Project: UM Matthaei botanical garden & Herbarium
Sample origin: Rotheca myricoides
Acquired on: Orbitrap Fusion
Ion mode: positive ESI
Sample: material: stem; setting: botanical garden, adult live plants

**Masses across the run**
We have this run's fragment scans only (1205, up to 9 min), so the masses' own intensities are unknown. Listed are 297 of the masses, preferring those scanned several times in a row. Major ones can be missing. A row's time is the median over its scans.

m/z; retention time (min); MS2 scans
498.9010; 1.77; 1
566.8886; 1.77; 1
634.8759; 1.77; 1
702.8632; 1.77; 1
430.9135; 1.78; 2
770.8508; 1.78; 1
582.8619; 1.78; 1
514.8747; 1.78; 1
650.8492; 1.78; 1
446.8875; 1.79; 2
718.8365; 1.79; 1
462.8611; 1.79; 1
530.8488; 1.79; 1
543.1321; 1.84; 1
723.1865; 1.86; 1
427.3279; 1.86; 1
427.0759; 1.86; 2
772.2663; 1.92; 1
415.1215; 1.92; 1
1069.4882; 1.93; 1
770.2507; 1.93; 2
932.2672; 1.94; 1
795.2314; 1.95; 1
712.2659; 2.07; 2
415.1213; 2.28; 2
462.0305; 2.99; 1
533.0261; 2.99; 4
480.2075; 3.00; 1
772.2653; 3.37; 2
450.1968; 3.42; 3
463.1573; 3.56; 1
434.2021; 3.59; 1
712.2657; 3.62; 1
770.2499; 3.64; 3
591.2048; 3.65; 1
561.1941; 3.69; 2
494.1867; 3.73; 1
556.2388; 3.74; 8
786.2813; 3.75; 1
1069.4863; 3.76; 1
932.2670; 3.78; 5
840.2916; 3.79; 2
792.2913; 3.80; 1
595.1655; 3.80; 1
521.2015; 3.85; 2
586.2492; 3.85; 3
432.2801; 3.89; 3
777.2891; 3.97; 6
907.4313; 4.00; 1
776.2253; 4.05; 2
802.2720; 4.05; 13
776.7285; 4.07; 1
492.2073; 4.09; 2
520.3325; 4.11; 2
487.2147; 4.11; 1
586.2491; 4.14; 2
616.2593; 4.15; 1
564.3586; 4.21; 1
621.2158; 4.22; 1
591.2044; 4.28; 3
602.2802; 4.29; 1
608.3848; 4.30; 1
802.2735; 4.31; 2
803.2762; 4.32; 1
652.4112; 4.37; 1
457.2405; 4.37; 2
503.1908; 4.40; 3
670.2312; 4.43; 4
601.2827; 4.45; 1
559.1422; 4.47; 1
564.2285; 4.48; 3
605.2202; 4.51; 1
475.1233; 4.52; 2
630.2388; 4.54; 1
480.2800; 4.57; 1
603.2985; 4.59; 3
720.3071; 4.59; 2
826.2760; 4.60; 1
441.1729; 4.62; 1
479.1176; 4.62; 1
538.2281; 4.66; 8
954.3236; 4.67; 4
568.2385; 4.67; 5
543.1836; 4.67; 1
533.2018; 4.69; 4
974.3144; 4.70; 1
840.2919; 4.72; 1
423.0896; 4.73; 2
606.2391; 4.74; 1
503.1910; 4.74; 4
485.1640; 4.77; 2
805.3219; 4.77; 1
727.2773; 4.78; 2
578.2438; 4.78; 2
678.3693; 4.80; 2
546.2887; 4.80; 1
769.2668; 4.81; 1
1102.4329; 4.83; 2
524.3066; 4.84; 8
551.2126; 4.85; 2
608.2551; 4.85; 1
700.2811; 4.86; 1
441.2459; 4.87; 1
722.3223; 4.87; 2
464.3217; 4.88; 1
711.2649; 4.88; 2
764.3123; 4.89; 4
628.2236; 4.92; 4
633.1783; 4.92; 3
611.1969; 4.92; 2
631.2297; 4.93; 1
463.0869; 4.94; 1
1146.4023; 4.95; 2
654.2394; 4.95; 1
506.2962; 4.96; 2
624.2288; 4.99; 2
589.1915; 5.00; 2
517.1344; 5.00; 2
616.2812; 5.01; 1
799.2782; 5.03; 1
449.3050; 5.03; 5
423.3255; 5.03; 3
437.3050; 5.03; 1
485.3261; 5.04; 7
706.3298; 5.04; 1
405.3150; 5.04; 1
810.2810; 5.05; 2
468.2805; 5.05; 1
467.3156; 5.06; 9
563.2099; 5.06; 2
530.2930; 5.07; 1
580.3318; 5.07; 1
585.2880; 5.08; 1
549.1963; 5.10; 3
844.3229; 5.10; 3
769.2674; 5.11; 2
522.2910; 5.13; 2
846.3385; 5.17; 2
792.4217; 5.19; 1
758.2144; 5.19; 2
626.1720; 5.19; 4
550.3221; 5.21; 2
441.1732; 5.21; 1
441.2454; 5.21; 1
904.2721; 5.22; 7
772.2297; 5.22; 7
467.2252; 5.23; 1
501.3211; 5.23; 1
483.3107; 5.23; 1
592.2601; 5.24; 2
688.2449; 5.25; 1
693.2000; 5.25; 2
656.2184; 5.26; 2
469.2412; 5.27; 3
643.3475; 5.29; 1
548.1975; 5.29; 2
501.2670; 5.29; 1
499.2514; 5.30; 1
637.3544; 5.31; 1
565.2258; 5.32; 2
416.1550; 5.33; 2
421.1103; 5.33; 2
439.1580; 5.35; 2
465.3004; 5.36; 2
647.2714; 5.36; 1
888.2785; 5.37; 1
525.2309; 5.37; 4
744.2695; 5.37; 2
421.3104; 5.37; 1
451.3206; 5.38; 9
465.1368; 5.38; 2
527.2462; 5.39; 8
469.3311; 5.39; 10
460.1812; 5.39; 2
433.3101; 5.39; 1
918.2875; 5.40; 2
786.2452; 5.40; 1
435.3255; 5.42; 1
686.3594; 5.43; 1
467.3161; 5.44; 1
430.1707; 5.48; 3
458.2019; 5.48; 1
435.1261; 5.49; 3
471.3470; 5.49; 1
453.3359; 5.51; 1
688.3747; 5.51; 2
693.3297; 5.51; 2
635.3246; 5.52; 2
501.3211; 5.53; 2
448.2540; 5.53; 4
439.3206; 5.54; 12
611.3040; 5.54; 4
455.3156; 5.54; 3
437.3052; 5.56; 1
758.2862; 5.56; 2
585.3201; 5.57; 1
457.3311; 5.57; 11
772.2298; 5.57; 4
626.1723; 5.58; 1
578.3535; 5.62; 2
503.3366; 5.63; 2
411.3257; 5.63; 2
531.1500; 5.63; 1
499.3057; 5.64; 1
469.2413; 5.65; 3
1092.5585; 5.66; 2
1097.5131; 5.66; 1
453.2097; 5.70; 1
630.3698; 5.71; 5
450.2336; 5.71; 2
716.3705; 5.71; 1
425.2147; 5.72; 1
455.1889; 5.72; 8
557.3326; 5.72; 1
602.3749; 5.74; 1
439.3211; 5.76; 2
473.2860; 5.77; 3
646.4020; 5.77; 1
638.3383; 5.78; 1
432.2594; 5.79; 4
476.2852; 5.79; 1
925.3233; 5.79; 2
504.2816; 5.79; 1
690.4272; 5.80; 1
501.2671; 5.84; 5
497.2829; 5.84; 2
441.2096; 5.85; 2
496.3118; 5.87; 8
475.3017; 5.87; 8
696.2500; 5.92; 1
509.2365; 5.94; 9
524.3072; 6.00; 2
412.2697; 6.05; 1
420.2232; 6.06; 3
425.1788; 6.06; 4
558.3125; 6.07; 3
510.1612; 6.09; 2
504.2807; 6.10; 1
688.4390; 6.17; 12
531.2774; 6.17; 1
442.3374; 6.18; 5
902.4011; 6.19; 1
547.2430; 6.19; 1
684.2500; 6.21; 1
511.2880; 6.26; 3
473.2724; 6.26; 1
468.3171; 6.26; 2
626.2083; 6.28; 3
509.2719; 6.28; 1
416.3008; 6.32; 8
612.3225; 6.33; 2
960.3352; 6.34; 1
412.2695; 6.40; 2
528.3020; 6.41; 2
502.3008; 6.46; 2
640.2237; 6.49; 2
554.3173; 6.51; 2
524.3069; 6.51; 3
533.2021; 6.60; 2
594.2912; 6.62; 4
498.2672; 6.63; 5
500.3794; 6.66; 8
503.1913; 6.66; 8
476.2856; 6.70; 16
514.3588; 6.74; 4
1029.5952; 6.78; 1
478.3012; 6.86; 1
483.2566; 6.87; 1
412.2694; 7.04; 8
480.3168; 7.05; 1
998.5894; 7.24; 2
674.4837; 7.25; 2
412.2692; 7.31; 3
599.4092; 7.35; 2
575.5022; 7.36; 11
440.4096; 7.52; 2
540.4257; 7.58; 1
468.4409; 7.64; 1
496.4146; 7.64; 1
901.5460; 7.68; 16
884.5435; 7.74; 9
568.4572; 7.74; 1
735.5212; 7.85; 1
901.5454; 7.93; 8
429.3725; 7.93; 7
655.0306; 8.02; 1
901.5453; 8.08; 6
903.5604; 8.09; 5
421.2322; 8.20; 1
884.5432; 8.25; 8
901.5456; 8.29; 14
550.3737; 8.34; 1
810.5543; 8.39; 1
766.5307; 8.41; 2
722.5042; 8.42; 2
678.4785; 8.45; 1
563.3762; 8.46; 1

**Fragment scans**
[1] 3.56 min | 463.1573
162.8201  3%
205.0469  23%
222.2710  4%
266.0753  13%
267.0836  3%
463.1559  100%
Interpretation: [M+Na]+ of C21H28O10; best candidate, uncertain: COc1cc(C(O)C(CO)Oc2c(OC)cc(C(O)C(O)CO)cc2OC)ccc1O. Estimated probability 0.60.
Assigned peaks: 463.1559: precursor; 267.0836: C11H16NaO6+ (loss of C10H12O4); 266.0753: C11H15NaO6+•; 205.0469: C9H10NaO4+
Possible structures for C21H28O10 [M+Na]+ (probability): COc1cc(C(O)C(CO)Oc2c(OC)cc(C(O)C(O)CO)cc2OC)ccc1O: 60%; not listed: 40%

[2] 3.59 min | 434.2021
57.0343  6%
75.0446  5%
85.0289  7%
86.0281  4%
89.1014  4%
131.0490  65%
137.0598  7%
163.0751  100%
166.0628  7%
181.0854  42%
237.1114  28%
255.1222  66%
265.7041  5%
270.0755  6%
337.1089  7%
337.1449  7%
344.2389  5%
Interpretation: [M+NH4]+ of C19H28O10; a weak lead is COc1cc(C=CCO)ccc1OC(CO)COC1OC(CO)C(O)C(O)C1O or something close to it. Estimated probability 0.52.
Assigned peaks: 255.1222: C13H19O5+ (loss of C6H13NO5); 237.1114: C13H17O4+ (loss of C6H15NO6); 181.0854: C10H13O3+; 163.0751: C10H11O2+; 137.0598: C8H9O2+; 131.0490: C9H7O+; 85.0289: C4H5O2+; 75.0446: C3H7O2+; 57.0343: C3H5O+
Possible structures for C19H28O10 [M+NH4]+ (probability): COc1cc(C=CCO)ccc1OC(CO)COC1OC(CO)C(O)C(O)C1O: 28%; COc1cc(C=CCOC(CO)COC2OC(CO)C(O)C(O)C2O)ccc1O: 13%; not listed: 59%

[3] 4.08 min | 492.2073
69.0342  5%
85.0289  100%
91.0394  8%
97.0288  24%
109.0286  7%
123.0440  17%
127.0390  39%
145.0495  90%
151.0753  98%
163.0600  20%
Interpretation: [M+NH4]+ of C21H30O12; probably C=CCc1ccc(OC2OC(COC3OC(CO)C(O)C(O)C3O)C(O)C(O)C2O)c(O)c1 or a near isomer. Estimated probability 0.82. Likely class: Organooxygen compounds.
Assigned peaks: 163.0600: C6H11O5+; 151.0753: C9H11O2+; 145.0495: C6H9O4+; 127.0390: C6H7O3+; 123.0440: C7H7O2+; 109.0286: C6H5O2+; 97.0288: C5H5O2+; 91.0394: C3H7O3+; 85.0289: C4H5O2+; 69.0342: C4H5O+

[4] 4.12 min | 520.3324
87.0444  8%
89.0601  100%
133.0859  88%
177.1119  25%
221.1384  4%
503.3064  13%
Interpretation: Neutral formula C22H46O12 ([M+NH4]+); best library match undecaethylene glycol, SMILES OCCOCCOCCOCCOCCOCCOCCOCCOCCOCCOCCO.
Assigned peaks: 503.3064: C22H47O12+ (loss of NH3); 221.1384: C10H21O5+ (piece *CCOCCOCCOCCOCCO); 177.1119: C8H17O4+ (piece *CCOCCOCCOCCO); 133.0859: C6H13O3+ (piece *CCOCCOCCO); 89.0601: C4H9O2+ (piece *CCOCCO); 87.0444: C4H7O2+

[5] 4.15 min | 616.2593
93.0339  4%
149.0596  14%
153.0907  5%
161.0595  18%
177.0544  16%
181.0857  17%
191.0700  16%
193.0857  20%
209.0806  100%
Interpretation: [M+NH4]+ of C28H38O14; a weak lead is COc1cc(C=CCO)cc(OC)c1OC(CO)C(O)c1cc(OC)c(OC2OC(CO)C(O)C(O)C2O)c(OC)c1 or something close to it. Estimated probability 0.52. Likely class: Lignan glycosides.
Assigned peaks: 209.0806: C11H13O4+; 193.0857: C11H13O3+; 191.0700: C11H11O3+; 181.0857: C10H13O3+; 177.0544: C10H9O3+; 161.0595: C10H9O2+; 153.0907: C9H13O2+; 149.0596: C9H9O2+; 93.0339: C6H5O+
Possible structures for C28H38O14 [M+NH4]+ (probability): COc1cc(C=CCO)cc(OC)c1OC(CO)C(O)c1cc(OC)c(OC2OC(CO)C(O)C(O)C2O)c(OC)c1: 11%; COc1cc(C(O)C(COC2OC(CO)C(O)C(O)C2O)Oc2c(OC)cc(C=CCO)cc2OC)cc(OC)c1O: 9%; COc1cc(C(O)C(CO)Oc2c(OC)cc(C=CCOC3OC(CO)C(O)C(O)C3O)cc2OC)cc(OC)c1O: 4%; COc1cc(C(O)C(COC2C(O)OC(CO)C(O)C2O)Oc2c(OC)cc(C=CCO)cc2OC)cc(OC)c1O: 3%; not listed: 73%

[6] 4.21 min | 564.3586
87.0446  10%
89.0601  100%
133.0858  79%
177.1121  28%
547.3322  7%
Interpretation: Level 2: dodecaethylene glycol | C24H50O13 | [M+NH4]+ | OCCOCCOCCOCCOCCOCCOCCOCCOCCOCCOCCOCCO A positional isomer or stereoisomer could give the same spectrum.
Assigned peaks: 547.3322: C24H51O13+ (loss of NH3); 177.1121: C8H17O4+ (piece *CCOCCOCCOCCO); 133.0858: C6H13O3+ (piece *CCOCCOCCO); 89.0601: C4H9O2+ (piece *CCOCCO); 87.0446: C4H7O2+

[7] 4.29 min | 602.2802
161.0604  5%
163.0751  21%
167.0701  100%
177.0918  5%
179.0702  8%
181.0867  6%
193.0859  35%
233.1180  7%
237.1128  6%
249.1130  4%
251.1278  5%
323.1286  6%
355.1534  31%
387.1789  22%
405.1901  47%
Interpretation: [M+NH4]+ of C28H40O13; a weak lead is COc1cc(CC(CO)C(COC2OC(CO)C(O)C(O)C2O)Cc2cc(OC)c(O)c(OC)c2)cc(OC)c1O or something close to it. Estimated probability 0.51. Likely class: Lignan glycosides.
Assigned peaks: 405.1901: C22H29O7+ (loss of C6H15NO6); 323.1286: C20H19O4+; 251.1278: C14H19O4+; 249.1130: C14H17O4+; 237.1128: C13H17O4+; 233.1180: C14H17O3+; 193.0859: C11H13O3+; 181.0867: C10H13O3+; 179.0702: C10H11O3+; 177.0918: C11H13O2+; 167.0701: C9H11O3+; 163.0751: C10H11O2+; 161.0604: C10H9O2+
Possible structures for C28H40O13 [M+NH4]+ (probability): COc1cc(CC(CO)C(COC2OC(CO)C(O)C(O)C2O)Cc2cc(OC)c(O)c(OC)c2)cc(OC)c1O: 23%; COCC(Cc1cc(OC)c(O)c(OC)c1)C(COC1OC(CO)C(O)C(O)C1O)Cc1cc(O)c(O)c(OC)c1: 4%; COc1cc(CC(CO)C(CO)Cc2cc(OC)c(OC3OC(CO)C(O)C(O)C3O)c(OC)c2)cc(OC)c1O: 3%; not listed: 70%

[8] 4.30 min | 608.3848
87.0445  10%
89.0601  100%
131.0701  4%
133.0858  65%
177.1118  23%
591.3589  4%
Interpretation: Formula C26H54O14, ion [M+NH4]+. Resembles HO-PEG13-OH (OCCOCCOCCOCCOCCOCCOCCOCCOCCOCCOCCOCCOCCO) but not peak for peak; possibly an isomer.
Assigned peaks: 177.1118: C8H17O4+; 133.0858: C6H13O3+; 89.0601: C4H9O2+; 87.0445: C4H7O2+

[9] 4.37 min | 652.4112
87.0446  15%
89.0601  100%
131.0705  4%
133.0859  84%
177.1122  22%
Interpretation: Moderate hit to HO-PEG14-OH, O(CCO)CCOCCOCCOCCOCCOCCOCCOCCOCCOCCOCCOCCOCCO; C28H58O15 as [M+NH4]+. The formula is firmer than the structure.
Assigned peaks: 177.1122: C8H17O4+; 133.0859: C6H13O3+; 131.0705: C6H11O3+; 89.0601: C4H9O2+; 87.0446: C4H7O2+

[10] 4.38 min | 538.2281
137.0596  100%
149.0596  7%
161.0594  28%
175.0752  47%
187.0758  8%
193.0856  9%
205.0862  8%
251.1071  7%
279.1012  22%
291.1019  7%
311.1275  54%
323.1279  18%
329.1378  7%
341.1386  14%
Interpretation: Formula C26H32O11, ion [M+NH4]+. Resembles Dehydrodiconiferyl alcohol 4-O-beta-D-glucopyranoside (COc1cc(C2Oc3c(OC)cc(C=CCO)cc3C2CO)ccc1OC1OC(CO)C(O)C(O)C1O) but not peak for peak; possibly an isomer. Belongs to Phenylpropanoids and polyketides / 2-arylbenzofuran flavonoids.
Assigned peaks: 341.1386: C20H21O5+ (loss of C6H15NO6); 329.1378: C19H21O5+; 311.1275: C19H19O4+; 291.1019: C19H15O3+; 279.1012: C18H15O3+; 251.1071: C17H15O2+; 205.0862: C12H13O3+; 193.0856: C11H13O3+; 187.0758: C12H11O2+; 175.0752: C11H11O2+; 161.0594: C10H9O2+; 149.0596: C9H9O2+; 137.0596: C8H9O2+

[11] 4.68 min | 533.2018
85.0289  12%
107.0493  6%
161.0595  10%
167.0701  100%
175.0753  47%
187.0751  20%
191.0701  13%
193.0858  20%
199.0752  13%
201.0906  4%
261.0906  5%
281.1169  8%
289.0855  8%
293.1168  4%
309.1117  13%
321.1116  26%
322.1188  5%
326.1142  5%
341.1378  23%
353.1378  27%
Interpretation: [M+H-H2O]+ of C27H34O12; a weak lead is COc1cc(C2Oc3c(OC)cc(C=CCO)cc3C2COC2OC(CO)C(O)C(O)C2O)cc(OC)c1O or something close to it. Estimated probability 0.52. Likely class: 2-arylbenzofuran flavonoids.
Assigned peaks: 353.1378: C21H21O5+ (loss of C6H12O6); 341.1378: C20H21O5+ (loss of C7H12O6); 321.1116: C20H17O4+; 309.1117: C19H17O4+; 293.1168: C19H17O3+; 289.0855: C19H13O3+; 281.1169: C18H17O3+; 261.0906: C18H13O2+; 201.0906: C13H13O2+; 199.0752: C13H11O2+; 193.0858: C11H13O3+; 191.0701: C11H11O3+; 187.0751: C12H11O2+; 175.0753: C11H11O2+; 167.0701: C9H11O3+; 161.0595: C10H9O2+; 107.0493: C7H7O+; 85.0289: C4H5O2+

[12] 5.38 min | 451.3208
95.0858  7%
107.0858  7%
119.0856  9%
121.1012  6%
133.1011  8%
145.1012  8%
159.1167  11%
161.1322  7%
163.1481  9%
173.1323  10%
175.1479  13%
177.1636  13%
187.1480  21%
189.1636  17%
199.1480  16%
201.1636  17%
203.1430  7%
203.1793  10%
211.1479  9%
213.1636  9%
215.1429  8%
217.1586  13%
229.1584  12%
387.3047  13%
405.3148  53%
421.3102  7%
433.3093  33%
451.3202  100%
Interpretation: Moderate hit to Dysolenticin B, CC(C)=CC1C=C(C2CCC3(C)C4=CCC5C(C)(C)C(=O)CCC5(C)C4CCC23C)C(=O)O1; C30H42O3 as [M+H]+. The formula is firmer than the structure. Belongs to Lipids and lipid-like molecules > Prenol lipids.
Assigned peaks: 451.3202: precursor; 433.3093: C30H41O2+ (loss of H2O); 405.3148: C29H41O+ (loss of CH2O2); 387.3047: C29H39+ (loss of CH2O2 + H2O); 229.1584: C16H21O+; 217.1586: C15H21O+; 213.1636: C16H21+; 211.1479: C16H19+; 203.1793: C15H23+; 201.1636: C15H21+; 199.1480: C15H19+; 189.1636: C14H21+; 187.1480: C14H19+; 177.1636: C13H21+; 175.1479: C13H19+; 173.1323: C13H17+; 163.1481: C12H19+; 161.1322: C12H17+; 159.1167: C12H15+; 145.1012: C11H13+; 133.1011: C10H13+; 121.1012: C9H13+; 119.0856: C9H11+; 107.0858: C8H11+

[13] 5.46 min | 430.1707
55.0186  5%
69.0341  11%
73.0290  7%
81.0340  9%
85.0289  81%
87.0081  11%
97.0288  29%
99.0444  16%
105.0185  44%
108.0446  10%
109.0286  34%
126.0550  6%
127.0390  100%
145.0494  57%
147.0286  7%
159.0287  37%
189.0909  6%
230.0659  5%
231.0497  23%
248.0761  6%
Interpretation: [M+NH4]+ of C19H24O10; a weak lead is C=CCc1ccc(OC2OC(COC(=O)CC(=O)O)C(O)C(O)C2O)c(OC)c1 or something close to it. Estimated probability 0.50.
Assigned peaks: 248.0761: C9H14NO7+ (loss of C10H14O3); 231.0497: C9H11O7+ (loss of C10H17NO3); 230.0659: C9H12NO6+; 189.0909: C12H13O2+; 159.0287: C6H7O5+; 147.0286: C5H7O5+; 145.0494: C6H9O4+; 127.0390: C6H7O3+; 109.0286: C6H5O2+; 105.0185: C3H5O4+; 99.0444: C5H7O2+; 97.0288: C5H5O2+; 87.0081: C3H3O3+; 85.0289: C4H5O2+; 81.0340: C5H5O+; 73.0290: C3H5O2+; 69.0341: C4H5O+; 55.0186: C3H3O+
Possible structures for C19H24O10 [M+NH4]+ (probability): C=CCc1ccc(OC2OC(COC(=O)CC(=O)O)C(O)C(O)C2O)c(OC)c1: 26%; not listed: 74%

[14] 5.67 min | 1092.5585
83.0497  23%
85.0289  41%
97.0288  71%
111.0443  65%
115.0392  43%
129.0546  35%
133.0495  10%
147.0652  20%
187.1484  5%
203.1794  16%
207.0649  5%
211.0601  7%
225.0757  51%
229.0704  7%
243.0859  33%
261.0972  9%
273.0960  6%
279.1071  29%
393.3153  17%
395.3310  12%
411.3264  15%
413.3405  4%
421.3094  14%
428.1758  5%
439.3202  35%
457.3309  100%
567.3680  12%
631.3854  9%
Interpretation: [M+NH4]+ of C52H82O23; probably 3-Glu-28-Xyl(1-4)Rha(1-2)Ara Medicagenic acid (NMR), CC1OC(OC2C(OC(=O)C34CCC(C)(C)CC3C3=CCC5C6(C)CC(O)C(OC7OC(CO)C(O)C(O)C7O)C(C)(C(=O)O)C6CCC5(C)C3(C)CC4)OCC(O)C2O)C(O)C(O)C1OC1OCC(O)C(O)C1O or a near isomer. Estimated probability 0.89. Likely class: Prenol lipids.
Assigned peaks: 631.3854: C36H55O9+; 457.3309: C29H45O4+; 439.3202: C29H43O3+; 428.1758: C16H30NO12+; 421.3094: C29H41O2+; 413.3405: C28H45O2+; 411.3264: C28H43O2+; 395.3310: C28H43O+; 393.3153: C28H41O+; 279.1071: C11H19O8+; 261.0972: C11H17O7+; 243.0859: C11H15O6+; 229.0704: C10H13O6+; 225.0757: C11H13O5+; 211.0601: C10H11O5+; 207.0649: C11H11O4+; 203.1794: C15H23+; 187.1484: C14H19+; 147.0652: C6H11O4+; 133.0495: C5H9O4+; 129.0546: C6H9O3+; 115.0392: C5H7O3+; 111.0443: C6H7O2+; 97.0288: C5H5O2+; 85.0289: C4H5O2+; 83.0497: C5H7O+
Possible structures for C52H82O23 [M+NH4]+ (probability): 3-Glu-28-Xyl(1-4)Rha(1-2)Ara Medicagenic acid (NMR), CC1OC(OC2C(OC(=O)C34CCC(C)(C)CC3C3=CCC5C6(C)CC(O)C(OC7OC(CO)C(O)C(O)C7O)C(C)(C(=O)O)C6CCC5(C)C3(C)CC4)OCC(O)C2O)C(O)C(O)C1OC1OCC(O)C(O)C1O: 24%; not listed: 76%

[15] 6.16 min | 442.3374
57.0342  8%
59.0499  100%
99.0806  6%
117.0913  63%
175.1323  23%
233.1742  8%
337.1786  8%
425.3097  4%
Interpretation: Likely PPG (7), CC(O)COC(C)COC(C)COC(C)COC(C)COC(C)COC(C)CO (C21H44O8, [M+NH4]+). Estimated probability 0.86. Likely class: Organooxygen compounds.
Assigned peaks: 233.1742: C12H25O4+; 175.1323: C9H19O3+; 117.0913: C6H13O2+; 99.0806: C6H11O+; 59.0499: C3H7O+; 57.0342: C3H5O+
Possible structures for C21H44O8 [M+NH4]+ (probability): PPG (7), CC(O)COC(C)COC(C)COC(C)COC(C)COC(C)COC(C)CO: 86%; CC(O)COCC(C)OCC(C)OCC(C)OCC(C)OCC(C)OCC(C)O: 3%; not listed: 11%

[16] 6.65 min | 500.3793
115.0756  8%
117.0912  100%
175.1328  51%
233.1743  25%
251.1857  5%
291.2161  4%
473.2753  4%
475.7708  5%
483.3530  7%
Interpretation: Likely PPG (8), CC(O)COC(C)COC(C)COC(C)COC(C)COC(C)COC(C)COC(C)CO (C24H50O9, [M+NH4]+). Estimated probability 0.76.
Assigned peaks: 483.3530: C24H51O9+ (loss of NH3); 251.1857: C12H27O5+; 233.1743: C12H25O4+; 175.1328: C9H19O3+; 117.0912: C6H13O2+; 115.0756: C6H11O2+
Possible structures for C24H50O9 [M+NH4]+ (probability): PPG (8), CC(O)COC(C)COC(C)COC(C)COC(C)COC(C)COC(C)COC(C)CO: 76%; OCCCOCCCOCCCOCCCOCCCOCCCOCCCOCCCO: 5%; CC(O)COC(C)COC(C)COC(C)COCC(C)OCC(C)OCC(C)OCC(C)O: 4%; not listed: 15%

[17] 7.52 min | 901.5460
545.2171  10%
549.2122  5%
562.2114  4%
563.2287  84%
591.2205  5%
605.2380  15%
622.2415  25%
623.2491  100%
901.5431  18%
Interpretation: [M+H]+ of C55H72N4O7; a weak lead is C=CC1=C(C)C2=NC1=CC1=NC(=C(CC)C1=CO)C=c1[nH]c3c(c1C)C(=O)C(O)(C(=O)OC)C=3C1=NC(=C2)C(C)C1CCC(=O)OCC=C(C)CCCC(C)CCCC(C)CCCC(C)C or something close to it. Estimated probability 0.51.
Assigned peaks: 901.5431: precursor; 623.2491: C35H35N4O7+; 622.2415: C35H34N4O7+•; 605.2380: C35H33N4O6+; 563.2287: C33H31N4O5+; 549.2122: C32H29N4O5+; 545.2171: C33H29N4O4+

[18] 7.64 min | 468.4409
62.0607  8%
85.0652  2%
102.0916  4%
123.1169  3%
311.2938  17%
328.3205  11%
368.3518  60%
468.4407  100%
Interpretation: [M+H]+ of C29H57NO3; probably CCCCCCCCCCCCCCCCCC(=O)OCCN1C(C)(C)CC(O)CC1(C)C or a near isomer. Estimated probability 0.72. Likely class: Fatty Acyls.
Assigned peaks: 468.4407: precursor; 368.3518: C23H46NO2+ (loss of C6H12O); 328.3205: C20H42NO2+ (loss of C9H16O); 311.2938: C20H39O2+ (loss of C9H19NO); 123.1169: C9H15+; 102.0916: C5H12NO+; 85.0652: C5H9O+; 62.0607: C2H8NO+

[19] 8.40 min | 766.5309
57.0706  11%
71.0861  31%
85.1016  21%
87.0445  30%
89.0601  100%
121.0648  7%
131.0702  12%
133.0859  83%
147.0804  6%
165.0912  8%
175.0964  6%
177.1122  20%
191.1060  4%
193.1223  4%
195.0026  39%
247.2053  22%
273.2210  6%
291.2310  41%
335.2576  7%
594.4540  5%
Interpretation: [M+NH4]+ of C39H72O13; a weak lead is CCCCCCCCCc1ccc(OCCOCCOCCOCCOCCOCCOCCOCCOCCOCCOCCOCCO)cc1 or something close to it. Estimated probability 0.52.
Assigned peaks: 335.2576: C21H35O3+; 291.2310: C19H31O2+; 273.2210: C19H29O+; 247.2053: C17H27O+; 193.1223: C12H17O2+; 191.1060: C12H15O2+; 177.1122: C8H17O4+; 175.0964: C8H15O4+; 165.0912: C10H13O2+; 147.0804: C10H11O+; 133.0859: C6H13O3+; 131.0702: C6H11O3+; 121.0648: C8H9O+; 89.0601: C4H9O2+; 87.0445: C4H7O2+; 85.1016: C6H13+; 71.0861: C5H11+; 57.0706: C4H9+
Possible structures for C39H72O13 [M+NH4]+ (probability): CCCCCCCCCc1ccc(OCCOCCOCCOCCOCCOCCOCCOCCOCCOCCOCCOCCO)cc1: 33%; CCCCCCC(C)(C)c1ccc(OCCOCCOCCOCCOCCOCCOCCOCCOCCOCCOCCOCCO)cc1: 4%; not listed: 63%

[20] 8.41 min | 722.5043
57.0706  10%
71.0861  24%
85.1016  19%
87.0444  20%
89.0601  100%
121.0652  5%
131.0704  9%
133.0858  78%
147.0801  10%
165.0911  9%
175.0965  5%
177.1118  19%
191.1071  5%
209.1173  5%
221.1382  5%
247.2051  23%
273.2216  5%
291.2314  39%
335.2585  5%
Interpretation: [M+NH4]+ of C37H68O12; a weak lead is CCCCCCCCCc1ccc(OCCOCCOCCOCCOCCOCCOCCOCCOCCOCCOCCO)cc1 or something close to it. Estimated probability 0.52. Likely class: Phenol ethers.
Assigned peaks: 335.2585: C21H35O3+; 291.2314: C19H31O2+; 273.2216: C19H29O+; 247.2051: C17H27O+; 221.1382: C10H21O5+; 209.1173: C12H17O3+; 191.1071: C12H15O2+; 177.1118: C8H17O4+; 175.0965: C8H15O4+; 165.0911: C10H13O2+; 147.0801: C10H11O+; 133.0858: C6H13O3+; 131.0704: C6H11O3+; 121.0652: C8H9O+; 89.0601: C4H9O2+; 87.0444: C4H7O2+; 85.1016: C6H13+; 71.0861: C5H11+; 57.0706: C4H9+
Possible structures for C37H68O12 [M+NH4]+ (probability): CCCCCCCCCc1ccc(OCCOCCOCCOCCOCCOCCOCCOCCOCCOCCOCCO)cc1: 37%; CCCCCCC(C)(C)c1ccc(OCCOCCOCCOCCOCCOCCOCCOCCOCCOCCOCCO)cc1: 11%; CCC(C)CCC(CC)c1ccc(OCCOCCOCCOCCOCCOCCOCCOCCOCCOCCOCCO)cc1: 6%; not listed: 46%

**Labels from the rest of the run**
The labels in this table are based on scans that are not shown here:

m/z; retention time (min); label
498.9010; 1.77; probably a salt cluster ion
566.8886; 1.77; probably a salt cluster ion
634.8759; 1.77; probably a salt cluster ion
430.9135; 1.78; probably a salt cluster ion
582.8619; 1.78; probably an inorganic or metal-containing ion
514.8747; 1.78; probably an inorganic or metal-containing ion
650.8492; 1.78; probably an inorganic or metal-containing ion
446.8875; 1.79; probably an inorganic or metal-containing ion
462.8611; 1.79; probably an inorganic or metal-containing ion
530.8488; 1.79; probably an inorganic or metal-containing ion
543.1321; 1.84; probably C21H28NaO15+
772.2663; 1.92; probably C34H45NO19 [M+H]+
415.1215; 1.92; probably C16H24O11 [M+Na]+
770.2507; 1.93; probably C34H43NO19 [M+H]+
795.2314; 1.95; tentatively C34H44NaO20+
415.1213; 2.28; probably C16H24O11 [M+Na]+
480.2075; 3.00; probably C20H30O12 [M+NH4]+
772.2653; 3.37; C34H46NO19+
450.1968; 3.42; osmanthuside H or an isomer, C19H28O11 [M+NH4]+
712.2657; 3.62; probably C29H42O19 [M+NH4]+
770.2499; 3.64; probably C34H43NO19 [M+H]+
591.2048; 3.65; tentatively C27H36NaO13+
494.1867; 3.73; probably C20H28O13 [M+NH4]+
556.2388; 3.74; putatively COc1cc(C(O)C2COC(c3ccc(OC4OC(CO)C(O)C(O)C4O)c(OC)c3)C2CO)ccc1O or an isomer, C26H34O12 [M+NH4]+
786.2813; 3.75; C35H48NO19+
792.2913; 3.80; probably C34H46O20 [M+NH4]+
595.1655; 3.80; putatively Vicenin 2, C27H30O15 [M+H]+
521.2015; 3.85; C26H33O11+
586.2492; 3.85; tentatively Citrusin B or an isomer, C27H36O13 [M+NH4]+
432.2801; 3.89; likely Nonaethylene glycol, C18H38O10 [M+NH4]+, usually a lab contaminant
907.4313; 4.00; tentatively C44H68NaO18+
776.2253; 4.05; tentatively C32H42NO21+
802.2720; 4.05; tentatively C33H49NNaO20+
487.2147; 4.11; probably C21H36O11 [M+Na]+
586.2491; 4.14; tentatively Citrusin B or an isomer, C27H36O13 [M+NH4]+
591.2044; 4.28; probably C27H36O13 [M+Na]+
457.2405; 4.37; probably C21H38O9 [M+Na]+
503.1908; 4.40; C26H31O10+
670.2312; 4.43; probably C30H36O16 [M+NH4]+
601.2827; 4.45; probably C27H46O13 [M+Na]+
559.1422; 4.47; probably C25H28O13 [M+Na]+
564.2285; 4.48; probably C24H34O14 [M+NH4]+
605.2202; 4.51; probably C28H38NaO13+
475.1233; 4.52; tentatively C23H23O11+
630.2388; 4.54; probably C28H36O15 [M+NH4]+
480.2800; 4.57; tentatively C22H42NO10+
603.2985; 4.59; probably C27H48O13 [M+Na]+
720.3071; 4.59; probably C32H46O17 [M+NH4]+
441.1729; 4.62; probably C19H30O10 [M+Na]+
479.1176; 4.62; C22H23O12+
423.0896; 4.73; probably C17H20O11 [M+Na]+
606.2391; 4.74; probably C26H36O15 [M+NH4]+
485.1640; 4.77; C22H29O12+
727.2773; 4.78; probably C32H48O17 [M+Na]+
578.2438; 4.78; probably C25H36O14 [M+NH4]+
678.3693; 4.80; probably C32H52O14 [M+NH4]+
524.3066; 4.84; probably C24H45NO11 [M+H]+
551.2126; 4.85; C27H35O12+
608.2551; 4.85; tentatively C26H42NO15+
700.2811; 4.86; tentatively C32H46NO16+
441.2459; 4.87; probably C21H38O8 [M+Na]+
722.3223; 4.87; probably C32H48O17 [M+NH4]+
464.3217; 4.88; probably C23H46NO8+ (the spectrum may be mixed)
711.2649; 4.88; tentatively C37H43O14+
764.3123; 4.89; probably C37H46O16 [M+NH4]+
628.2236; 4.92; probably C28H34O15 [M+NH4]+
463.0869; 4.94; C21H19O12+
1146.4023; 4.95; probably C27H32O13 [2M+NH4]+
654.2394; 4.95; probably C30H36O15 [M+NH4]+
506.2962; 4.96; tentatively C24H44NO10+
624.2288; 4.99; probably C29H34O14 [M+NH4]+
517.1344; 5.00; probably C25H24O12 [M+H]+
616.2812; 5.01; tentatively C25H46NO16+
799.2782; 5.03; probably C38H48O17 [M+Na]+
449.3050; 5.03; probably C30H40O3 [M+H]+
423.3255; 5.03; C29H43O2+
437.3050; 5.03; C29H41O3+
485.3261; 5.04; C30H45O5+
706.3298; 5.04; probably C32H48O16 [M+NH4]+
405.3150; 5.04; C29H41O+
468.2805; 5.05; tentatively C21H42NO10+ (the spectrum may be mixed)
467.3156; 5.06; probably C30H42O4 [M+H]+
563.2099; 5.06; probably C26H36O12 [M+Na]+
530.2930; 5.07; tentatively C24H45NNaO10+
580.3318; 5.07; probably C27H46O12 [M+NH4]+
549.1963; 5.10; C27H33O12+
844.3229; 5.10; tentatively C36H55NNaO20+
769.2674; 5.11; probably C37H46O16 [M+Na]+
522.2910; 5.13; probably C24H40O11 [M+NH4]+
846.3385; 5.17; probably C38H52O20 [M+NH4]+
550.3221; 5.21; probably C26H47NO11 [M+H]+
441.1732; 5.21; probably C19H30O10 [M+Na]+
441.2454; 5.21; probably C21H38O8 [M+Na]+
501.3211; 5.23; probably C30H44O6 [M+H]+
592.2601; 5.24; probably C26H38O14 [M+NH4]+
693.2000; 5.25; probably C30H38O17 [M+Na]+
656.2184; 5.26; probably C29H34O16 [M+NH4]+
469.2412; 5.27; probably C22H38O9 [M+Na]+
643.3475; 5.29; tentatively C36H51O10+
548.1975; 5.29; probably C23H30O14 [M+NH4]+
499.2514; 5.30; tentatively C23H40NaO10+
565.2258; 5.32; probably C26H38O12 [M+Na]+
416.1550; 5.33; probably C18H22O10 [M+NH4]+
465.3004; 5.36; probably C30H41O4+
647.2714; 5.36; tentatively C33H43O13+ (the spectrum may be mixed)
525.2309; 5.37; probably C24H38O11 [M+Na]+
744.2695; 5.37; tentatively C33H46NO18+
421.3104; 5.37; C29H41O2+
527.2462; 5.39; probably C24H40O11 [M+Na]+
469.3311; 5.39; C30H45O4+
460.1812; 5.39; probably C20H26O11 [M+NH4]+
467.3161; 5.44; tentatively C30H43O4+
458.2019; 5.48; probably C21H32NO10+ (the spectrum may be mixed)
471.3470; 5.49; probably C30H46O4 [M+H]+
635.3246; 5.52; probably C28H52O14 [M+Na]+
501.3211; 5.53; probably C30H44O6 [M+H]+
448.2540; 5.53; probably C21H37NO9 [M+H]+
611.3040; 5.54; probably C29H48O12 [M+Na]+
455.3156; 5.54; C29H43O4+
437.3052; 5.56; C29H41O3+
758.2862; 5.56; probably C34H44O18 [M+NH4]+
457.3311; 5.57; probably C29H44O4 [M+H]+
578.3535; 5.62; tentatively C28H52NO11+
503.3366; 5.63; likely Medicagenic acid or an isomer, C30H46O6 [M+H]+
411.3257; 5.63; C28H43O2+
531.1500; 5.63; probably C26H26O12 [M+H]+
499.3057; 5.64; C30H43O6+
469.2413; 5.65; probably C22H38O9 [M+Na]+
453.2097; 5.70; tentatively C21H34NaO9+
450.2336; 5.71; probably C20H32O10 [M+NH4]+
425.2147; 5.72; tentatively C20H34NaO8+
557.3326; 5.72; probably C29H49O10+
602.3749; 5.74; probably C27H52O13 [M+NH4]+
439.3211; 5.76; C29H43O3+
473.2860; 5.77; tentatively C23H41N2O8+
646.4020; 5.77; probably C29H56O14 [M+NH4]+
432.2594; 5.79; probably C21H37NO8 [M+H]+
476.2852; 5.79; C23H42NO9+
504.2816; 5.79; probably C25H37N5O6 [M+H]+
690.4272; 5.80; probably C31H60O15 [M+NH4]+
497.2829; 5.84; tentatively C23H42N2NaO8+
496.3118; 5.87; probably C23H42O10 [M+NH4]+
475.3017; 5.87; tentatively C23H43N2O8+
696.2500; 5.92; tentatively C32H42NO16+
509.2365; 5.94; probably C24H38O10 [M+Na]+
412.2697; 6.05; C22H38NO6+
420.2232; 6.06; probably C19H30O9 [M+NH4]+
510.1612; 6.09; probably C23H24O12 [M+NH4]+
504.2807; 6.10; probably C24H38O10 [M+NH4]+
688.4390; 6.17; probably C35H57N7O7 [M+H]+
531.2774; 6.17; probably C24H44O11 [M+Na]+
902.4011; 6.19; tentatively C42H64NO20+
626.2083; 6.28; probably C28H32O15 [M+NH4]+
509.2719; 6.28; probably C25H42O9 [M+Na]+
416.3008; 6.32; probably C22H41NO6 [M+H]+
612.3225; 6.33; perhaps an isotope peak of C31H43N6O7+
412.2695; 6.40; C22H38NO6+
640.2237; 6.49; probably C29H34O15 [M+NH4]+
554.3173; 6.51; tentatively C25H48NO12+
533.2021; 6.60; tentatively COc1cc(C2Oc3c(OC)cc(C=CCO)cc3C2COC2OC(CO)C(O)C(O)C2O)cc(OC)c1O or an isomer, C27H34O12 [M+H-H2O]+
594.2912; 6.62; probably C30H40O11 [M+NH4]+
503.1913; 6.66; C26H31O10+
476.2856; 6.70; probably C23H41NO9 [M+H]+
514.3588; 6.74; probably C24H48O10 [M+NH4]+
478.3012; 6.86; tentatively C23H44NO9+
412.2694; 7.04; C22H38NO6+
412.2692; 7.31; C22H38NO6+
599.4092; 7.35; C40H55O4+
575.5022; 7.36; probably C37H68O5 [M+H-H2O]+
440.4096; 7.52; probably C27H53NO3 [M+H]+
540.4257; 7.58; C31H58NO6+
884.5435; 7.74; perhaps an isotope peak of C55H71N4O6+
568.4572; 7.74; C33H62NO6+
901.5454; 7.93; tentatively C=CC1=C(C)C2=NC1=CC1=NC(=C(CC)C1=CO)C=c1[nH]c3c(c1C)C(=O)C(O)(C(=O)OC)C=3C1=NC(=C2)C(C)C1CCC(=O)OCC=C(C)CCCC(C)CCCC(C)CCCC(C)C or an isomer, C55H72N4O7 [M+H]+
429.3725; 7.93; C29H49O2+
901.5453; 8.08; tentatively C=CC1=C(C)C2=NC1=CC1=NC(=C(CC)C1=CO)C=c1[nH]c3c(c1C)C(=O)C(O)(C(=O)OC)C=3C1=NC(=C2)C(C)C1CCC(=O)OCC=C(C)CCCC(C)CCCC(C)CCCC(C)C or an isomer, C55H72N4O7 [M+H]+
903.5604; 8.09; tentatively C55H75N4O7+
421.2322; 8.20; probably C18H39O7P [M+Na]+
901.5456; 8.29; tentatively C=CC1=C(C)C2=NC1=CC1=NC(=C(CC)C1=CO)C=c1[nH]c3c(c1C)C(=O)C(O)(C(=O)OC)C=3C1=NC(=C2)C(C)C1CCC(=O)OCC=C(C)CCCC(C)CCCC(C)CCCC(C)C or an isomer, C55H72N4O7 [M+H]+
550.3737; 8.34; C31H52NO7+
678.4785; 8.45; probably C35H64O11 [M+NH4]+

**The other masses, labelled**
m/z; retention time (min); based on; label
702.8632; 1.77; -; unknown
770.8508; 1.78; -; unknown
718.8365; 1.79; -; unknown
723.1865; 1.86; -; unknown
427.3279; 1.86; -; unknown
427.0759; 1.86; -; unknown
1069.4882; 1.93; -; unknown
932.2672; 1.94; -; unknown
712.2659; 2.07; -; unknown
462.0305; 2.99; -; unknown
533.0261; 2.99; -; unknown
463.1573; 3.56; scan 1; tentatively COc1cc(C(O)C(CO)Oc2c(OC)cc(C(O)C(O)CO)cc2OC)ccc1O, C21H28O10 [M+Na]+
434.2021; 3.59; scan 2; tentatively COc1cc(C=CCO)ccc1OC(CO)COC1OC(CO)C(O)C(O)C1O or an isomer, C19H28O10 [M+NH4]+
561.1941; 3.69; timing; probably [M+Na]+ of the molecule that gives 556.2388 (C26H34O12)
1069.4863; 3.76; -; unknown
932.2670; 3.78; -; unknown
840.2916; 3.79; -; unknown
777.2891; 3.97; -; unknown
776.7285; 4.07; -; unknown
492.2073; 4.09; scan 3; likely C=CCc1ccc(OC2OC(COC3OC(CO)C(O)C(O)C3O)C(O)C(O)C2O)c(O)c1 or an isomer, C21H30O12 [M+NH4]+
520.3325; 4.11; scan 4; putatively undecaethylene glycol, C22H46O12 [M+NH4]+, usually a lab contaminant
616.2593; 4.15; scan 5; tentatively COc1cc(C=CCO)cc(OC)c1OC(CO)C(O)c1cc(OC)c(OC2OC(CO)C(O)C(O)C2O)c(OC)c1 or an isomer, C28H38O14 [M+NH4]+
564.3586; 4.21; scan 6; putatively dodecaethylene glycol, C24H50O13 [M+NH4]+, usually a lab contaminant
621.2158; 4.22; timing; probably [M+Na]+ of the molecule that gives 616.2593 (C28H38O14)
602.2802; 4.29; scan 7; tentatively COc1cc(CC(CO)C(COC2OC(CO)C(O)C(O)C2O)Cc2cc(OC)c(O)c(OC)c2)cc(OC)c1O or an isomer, C28H40O13 [M+NH4]+
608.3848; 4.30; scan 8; tentatively HO-PEG13-OH or an isomer, C26H54O14 [M+NH4]+, usually a lab contaminant
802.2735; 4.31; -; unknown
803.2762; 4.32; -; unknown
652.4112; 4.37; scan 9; tentatively HO-PEG14-OH or an isomer, C28H58O15 [M+NH4]+, usually a lab contaminant
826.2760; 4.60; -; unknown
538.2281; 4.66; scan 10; tentatively Dehydrodiconiferyl alcohol 4-O-beta-D-glucopyranoside or an isomer, C26H32O11 [M+NH4]+
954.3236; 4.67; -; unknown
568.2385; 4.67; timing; probably [M+NH4]+ of the molecule that gives 533.2018 (C27H34O12)
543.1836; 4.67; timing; probably [M+Na]+ of the molecule that gives 538.2281 (C26H32O11)
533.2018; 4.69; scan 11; tentatively COc1cc(C2Oc3c(OC)cc(C=CCO)cc3C2COC2OC(CO)C(O)C(O)C2O)cc(OC)c1O or an isomer, C27H34O12 [M+H-H2O]+
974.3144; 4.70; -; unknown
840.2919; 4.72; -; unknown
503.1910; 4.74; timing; probably [M+H-H2O]+ of the molecule that gives 538.2281 (C26H32O11)
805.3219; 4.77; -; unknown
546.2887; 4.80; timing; probably [M+Na]+ of the molecule that gives 524.3066 (C24H45NO11)
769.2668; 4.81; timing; probably [M+Na]+ of the molecule that gives 764.3123 (C37H46O16)
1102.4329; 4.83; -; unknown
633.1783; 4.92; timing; probably [M+Na]+ of the molecule that gives 628.2236 (C28H34O15)
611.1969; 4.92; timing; probably [M+H]+ of the molecule that gives 628.2236 (C28H34O15)
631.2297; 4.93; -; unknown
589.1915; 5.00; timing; probably [M+H-H2O]+ of the molecule that gives 624.2288 (C29H34O14)
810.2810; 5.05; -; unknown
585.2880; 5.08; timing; probably [M+Na]+ of the molecule that gives 580.3318 (C27H46O12)
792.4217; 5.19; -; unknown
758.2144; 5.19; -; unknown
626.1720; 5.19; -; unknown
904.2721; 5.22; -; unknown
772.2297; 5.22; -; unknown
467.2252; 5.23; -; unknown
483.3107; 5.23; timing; probably [M+H-H2O]+ of the molecule that gives 501.3211 (C30H44O6)
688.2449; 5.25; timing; probably [M+NH4]+ of the molecule that gives 693.2000 (C30H38O17)
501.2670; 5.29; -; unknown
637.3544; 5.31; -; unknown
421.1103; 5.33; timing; probably [M+Na]+ of the molecule that gives 416.1550 (C18H22O10)
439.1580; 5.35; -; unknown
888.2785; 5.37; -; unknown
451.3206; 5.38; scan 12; tentatively Dysolenticin B or an isomer, C30H42O3 [M+H]+
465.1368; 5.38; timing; probably [M+Na]+ of the molecule that gives 460.1812 (C20H26O11)
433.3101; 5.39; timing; probably [M+H-H2O]+ of the molecule that gives 451.3206 (tentatively Dysolenticin B or an isomer)
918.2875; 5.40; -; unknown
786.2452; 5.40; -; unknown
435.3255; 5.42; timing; probably [M+H-2H2O]+ of the molecule that gives 471.3470 (C30H46O4)
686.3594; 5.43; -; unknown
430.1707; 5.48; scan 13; tentatively C=CCc1ccc(OC2OC(COC(=O)CC(=O)O)C(O)C(O)C2O)c(OC)c1 or an isomer, C19H24O10 [M+NH4]+
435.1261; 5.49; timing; probably [M+Na]+ of the molecule that gives 430.1707 (C19H24O10)
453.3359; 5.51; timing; probably [M+H-H2O]+ of the molecule that gives 471.3470 (C30H46O4)
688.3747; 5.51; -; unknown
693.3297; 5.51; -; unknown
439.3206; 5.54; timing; probably [M+H-H2O]+ of the molecule that gives 457.3311 (C29H44O4)
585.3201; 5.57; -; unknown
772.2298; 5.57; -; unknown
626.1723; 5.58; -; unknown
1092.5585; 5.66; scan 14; likely 3-Glu-28-Xyl(1-4)Rha(1-2)Ara Medicagenic acid (NMR) or an isomer, C52H82O23 [M+NH4]+
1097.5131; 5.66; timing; probably [M+Na]+ of the molecule that gives 1092.5585 (C52H82O23)
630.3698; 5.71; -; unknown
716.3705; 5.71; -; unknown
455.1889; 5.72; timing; probably [M+Na]+ of the molecule that gives 450.2336 (C20H32O10)
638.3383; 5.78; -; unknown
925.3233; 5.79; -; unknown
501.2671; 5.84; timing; probably [M+Na]+ of the molecule that gives 496.3118 (C23H42O10)
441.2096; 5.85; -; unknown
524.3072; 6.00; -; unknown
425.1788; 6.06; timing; probably [M+Na]+ of the molecule that gives 420.2232 (C19H30O9)
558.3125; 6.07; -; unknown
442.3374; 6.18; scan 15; likely PPG (7), C21H44O8 [M+NH4]+, usually a lab contaminant
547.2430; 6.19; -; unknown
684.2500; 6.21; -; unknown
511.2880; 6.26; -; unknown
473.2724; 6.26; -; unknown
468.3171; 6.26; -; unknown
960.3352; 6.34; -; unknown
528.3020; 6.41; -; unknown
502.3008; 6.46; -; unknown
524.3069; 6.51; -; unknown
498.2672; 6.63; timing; probably [M+Na]+ of the molecule that gives 476.2856 (C23H41NO9)
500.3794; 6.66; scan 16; likely PPG (8), C24H50O9 [M+NH4]+, usually a lab contaminant
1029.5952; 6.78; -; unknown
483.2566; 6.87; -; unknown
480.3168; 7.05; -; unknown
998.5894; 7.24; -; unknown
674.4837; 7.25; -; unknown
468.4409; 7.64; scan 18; likely CCCCCCCCCCCCCCCCCC(=O)OCCN1C(C)(C)CC(O)CC1(C)C or an isomer, C29H57NO3 [M+H]+, usually a lab contaminant
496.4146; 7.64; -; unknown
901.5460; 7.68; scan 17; tentatively C=CC1=C(C)C2=NC1=CC1=NC(=C(CC)C1=CO)C=c1[nH]c3c(c1C)C(=O)C(O)(C(=O)OC)C=3C1=NC(=C2)C(C)C1CCC(=O)OCC=C(C)CCCC(C)CCCC(C)CCCC(C)C or an isomer, C55H72N4O7 [M+H]+
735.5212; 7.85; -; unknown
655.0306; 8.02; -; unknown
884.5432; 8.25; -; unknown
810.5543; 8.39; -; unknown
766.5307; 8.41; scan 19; tentatively CCCCCCCCCc1ccc(OCCOCCOCCOCCOCCOCCOCCOCCOCCOCCOCCOCCO)cc1 or an isomer, C39H72O13 [M+NH4]+, usually a lab contaminant
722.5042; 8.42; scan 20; tentatively CCCCCCCCCc1ccc(OCCOCCOCCOCCOCCOCCOCCOCCOCCOCCOCCO)cc1 or an isomer, C37H68O12 [M+NH4]+, usually a lab contaminant
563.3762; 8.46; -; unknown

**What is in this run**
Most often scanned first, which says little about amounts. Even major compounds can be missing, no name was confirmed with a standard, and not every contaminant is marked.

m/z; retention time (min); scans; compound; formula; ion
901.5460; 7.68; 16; tentatively C=CC1=C(C)C2=NC1=CC1=NC(=C(CC)C1=CO)C=c1[nH]c3c(c1C)C(=O)C(O)(C(=O)OC)C=3C1=NC(=C2)C(C)C1CCC(=O)OCC=C(C)CCCC(C)CCCC(C)CCCC(C)C or an isomer; C55H72N4O7; [M+H]+
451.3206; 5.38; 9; tentatively Dysolenticin B or an isomer; C30H42O3; [M+H]+
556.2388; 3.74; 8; putatively COc1cc(C(O)C2COC(c3ccc(OC4OC(CO)C(O)C(O)C4O)c(OC)c3)C2CO)ccc1O or an isomer; C26H34O12; [M+NH4]+
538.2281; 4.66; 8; tentatively Dehydrodiconiferyl alcohol 4-O-beta-D-glucopyranoside or an isomer; C26H32O11; [M+NH4]+
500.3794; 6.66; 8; likely PPG (8), usually a lab contaminant; C24H50O9; [M+NH4]+
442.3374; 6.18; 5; likely PPG (7), usually a lab contaminant; C21H44O8; [M+NH4]+
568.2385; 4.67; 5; tentatively COc1cc(C2Oc3c(OC)cc(C=CCO)cc3C2COC2OC(CO)C(O)C(O)C2O)cc(OC)c1O or an isomer; C27H34O12; probably [M+NH4]+
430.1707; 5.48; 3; tentatively C=CCc1ccc(OC2OC(COC(=O)CC(=O)O)C(O)C(O)C2O)c(OC)c1 or an isomer; C19H24O10; [M+NH4]+
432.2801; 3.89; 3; likely Nonaethylene glycol, usually a lab contaminant; C18H38O10; [M+NH4]+
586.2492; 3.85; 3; tentatively Citrusin B or an isomer; C27H36O13; [M+NH4]+
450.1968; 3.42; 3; osmanthuside H or an isomer; C19H28O11; [M+NH4]+
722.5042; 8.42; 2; tentatively CCCCCCCCCc1ccc(OCCOCCOCCOCCOCCOCCOCCOCCOCCOCCOCCO)cc1 or an isomer, usually a lab contaminant; C37H68O12; [M+NH4]+
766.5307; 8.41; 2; tentatively CCCCCCCCCc1ccc(OCCOCCOCCOCCOCCOCCOCCOCCOCCOCCOCCOCCO)cc1 or an isomer, usually a lab contaminant; C39H72O13; [M+NH4]+
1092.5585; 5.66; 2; likely 3-Glu-28-Xyl(1-4)Rha(1-2)Ara Medicagenic acid (NMR) or an isomer; C52H82O23; [M+NH4]+
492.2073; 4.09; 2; likely C=CCc1ccc(OC2OC(COC3OC(CO)C(O)C(O)C3O)C(O)C(O)C2O)c(O)c1 or an isomer; C21H30O12; [M+NH4]+
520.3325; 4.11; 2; putatively undecaethylene glycol, usually a lab contaminant; C22H46O12; [M+NH4]+
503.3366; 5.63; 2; likely Medicagenic acid or an isomer; C30H46O6; [M+H]+
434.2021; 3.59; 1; tentatively COc1cc(C=CCO)ccc1OC(CO)COC1OC(CO)C(O)C(O)C1O or an isomer; C19H28O10; [M+NH4]+
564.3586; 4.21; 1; putatively dodecaethylene glycol, usually a lab contaminant; C24H50O13; [M+NH4]+
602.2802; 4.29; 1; tentatively COc1cc(CC(CO)C(COC2OC(CO)C(O)C(O)C2O)Cc2cc(OC)c(O)c(OC)c2)cc(OC)c1O or an isomer; C28H40O13; [M+NH4]+
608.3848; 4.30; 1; tentatively HO-PEG13-OH or an isomer, usually a lab contaminant; C26H54O14; [M+NH4]+
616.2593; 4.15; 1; tentatively COc1cc(C=CCO)cc(OC)c1OC(CO)C(O)c1cc(OC)c(OC2OC(CO)C(O)C(O)C2O)c(OC)c1 or an isomer; C28H38O14; [M+NH4]+
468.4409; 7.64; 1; likely CCCCCCCCCCCCCCCCCC(=O)OCCN1C(C)(C)CC(O)CC1(C)C or an isomer, usually a lab contaminant; C29H57NO3; [M+H]+
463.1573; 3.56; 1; tentatively COc1cc(C(O)C(CO)Oc2c(OC)cc(C(O)C(O)CO)cc2OC)ccc1O; C21H28O10; [M+Na]+
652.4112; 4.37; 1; tentatively HO-PEG14-OH or an isomer, usually a lab contaminant; C28H58O15; [M+NH4]+
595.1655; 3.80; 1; putatively Vicenin 2; C27H30O15; [M+H]+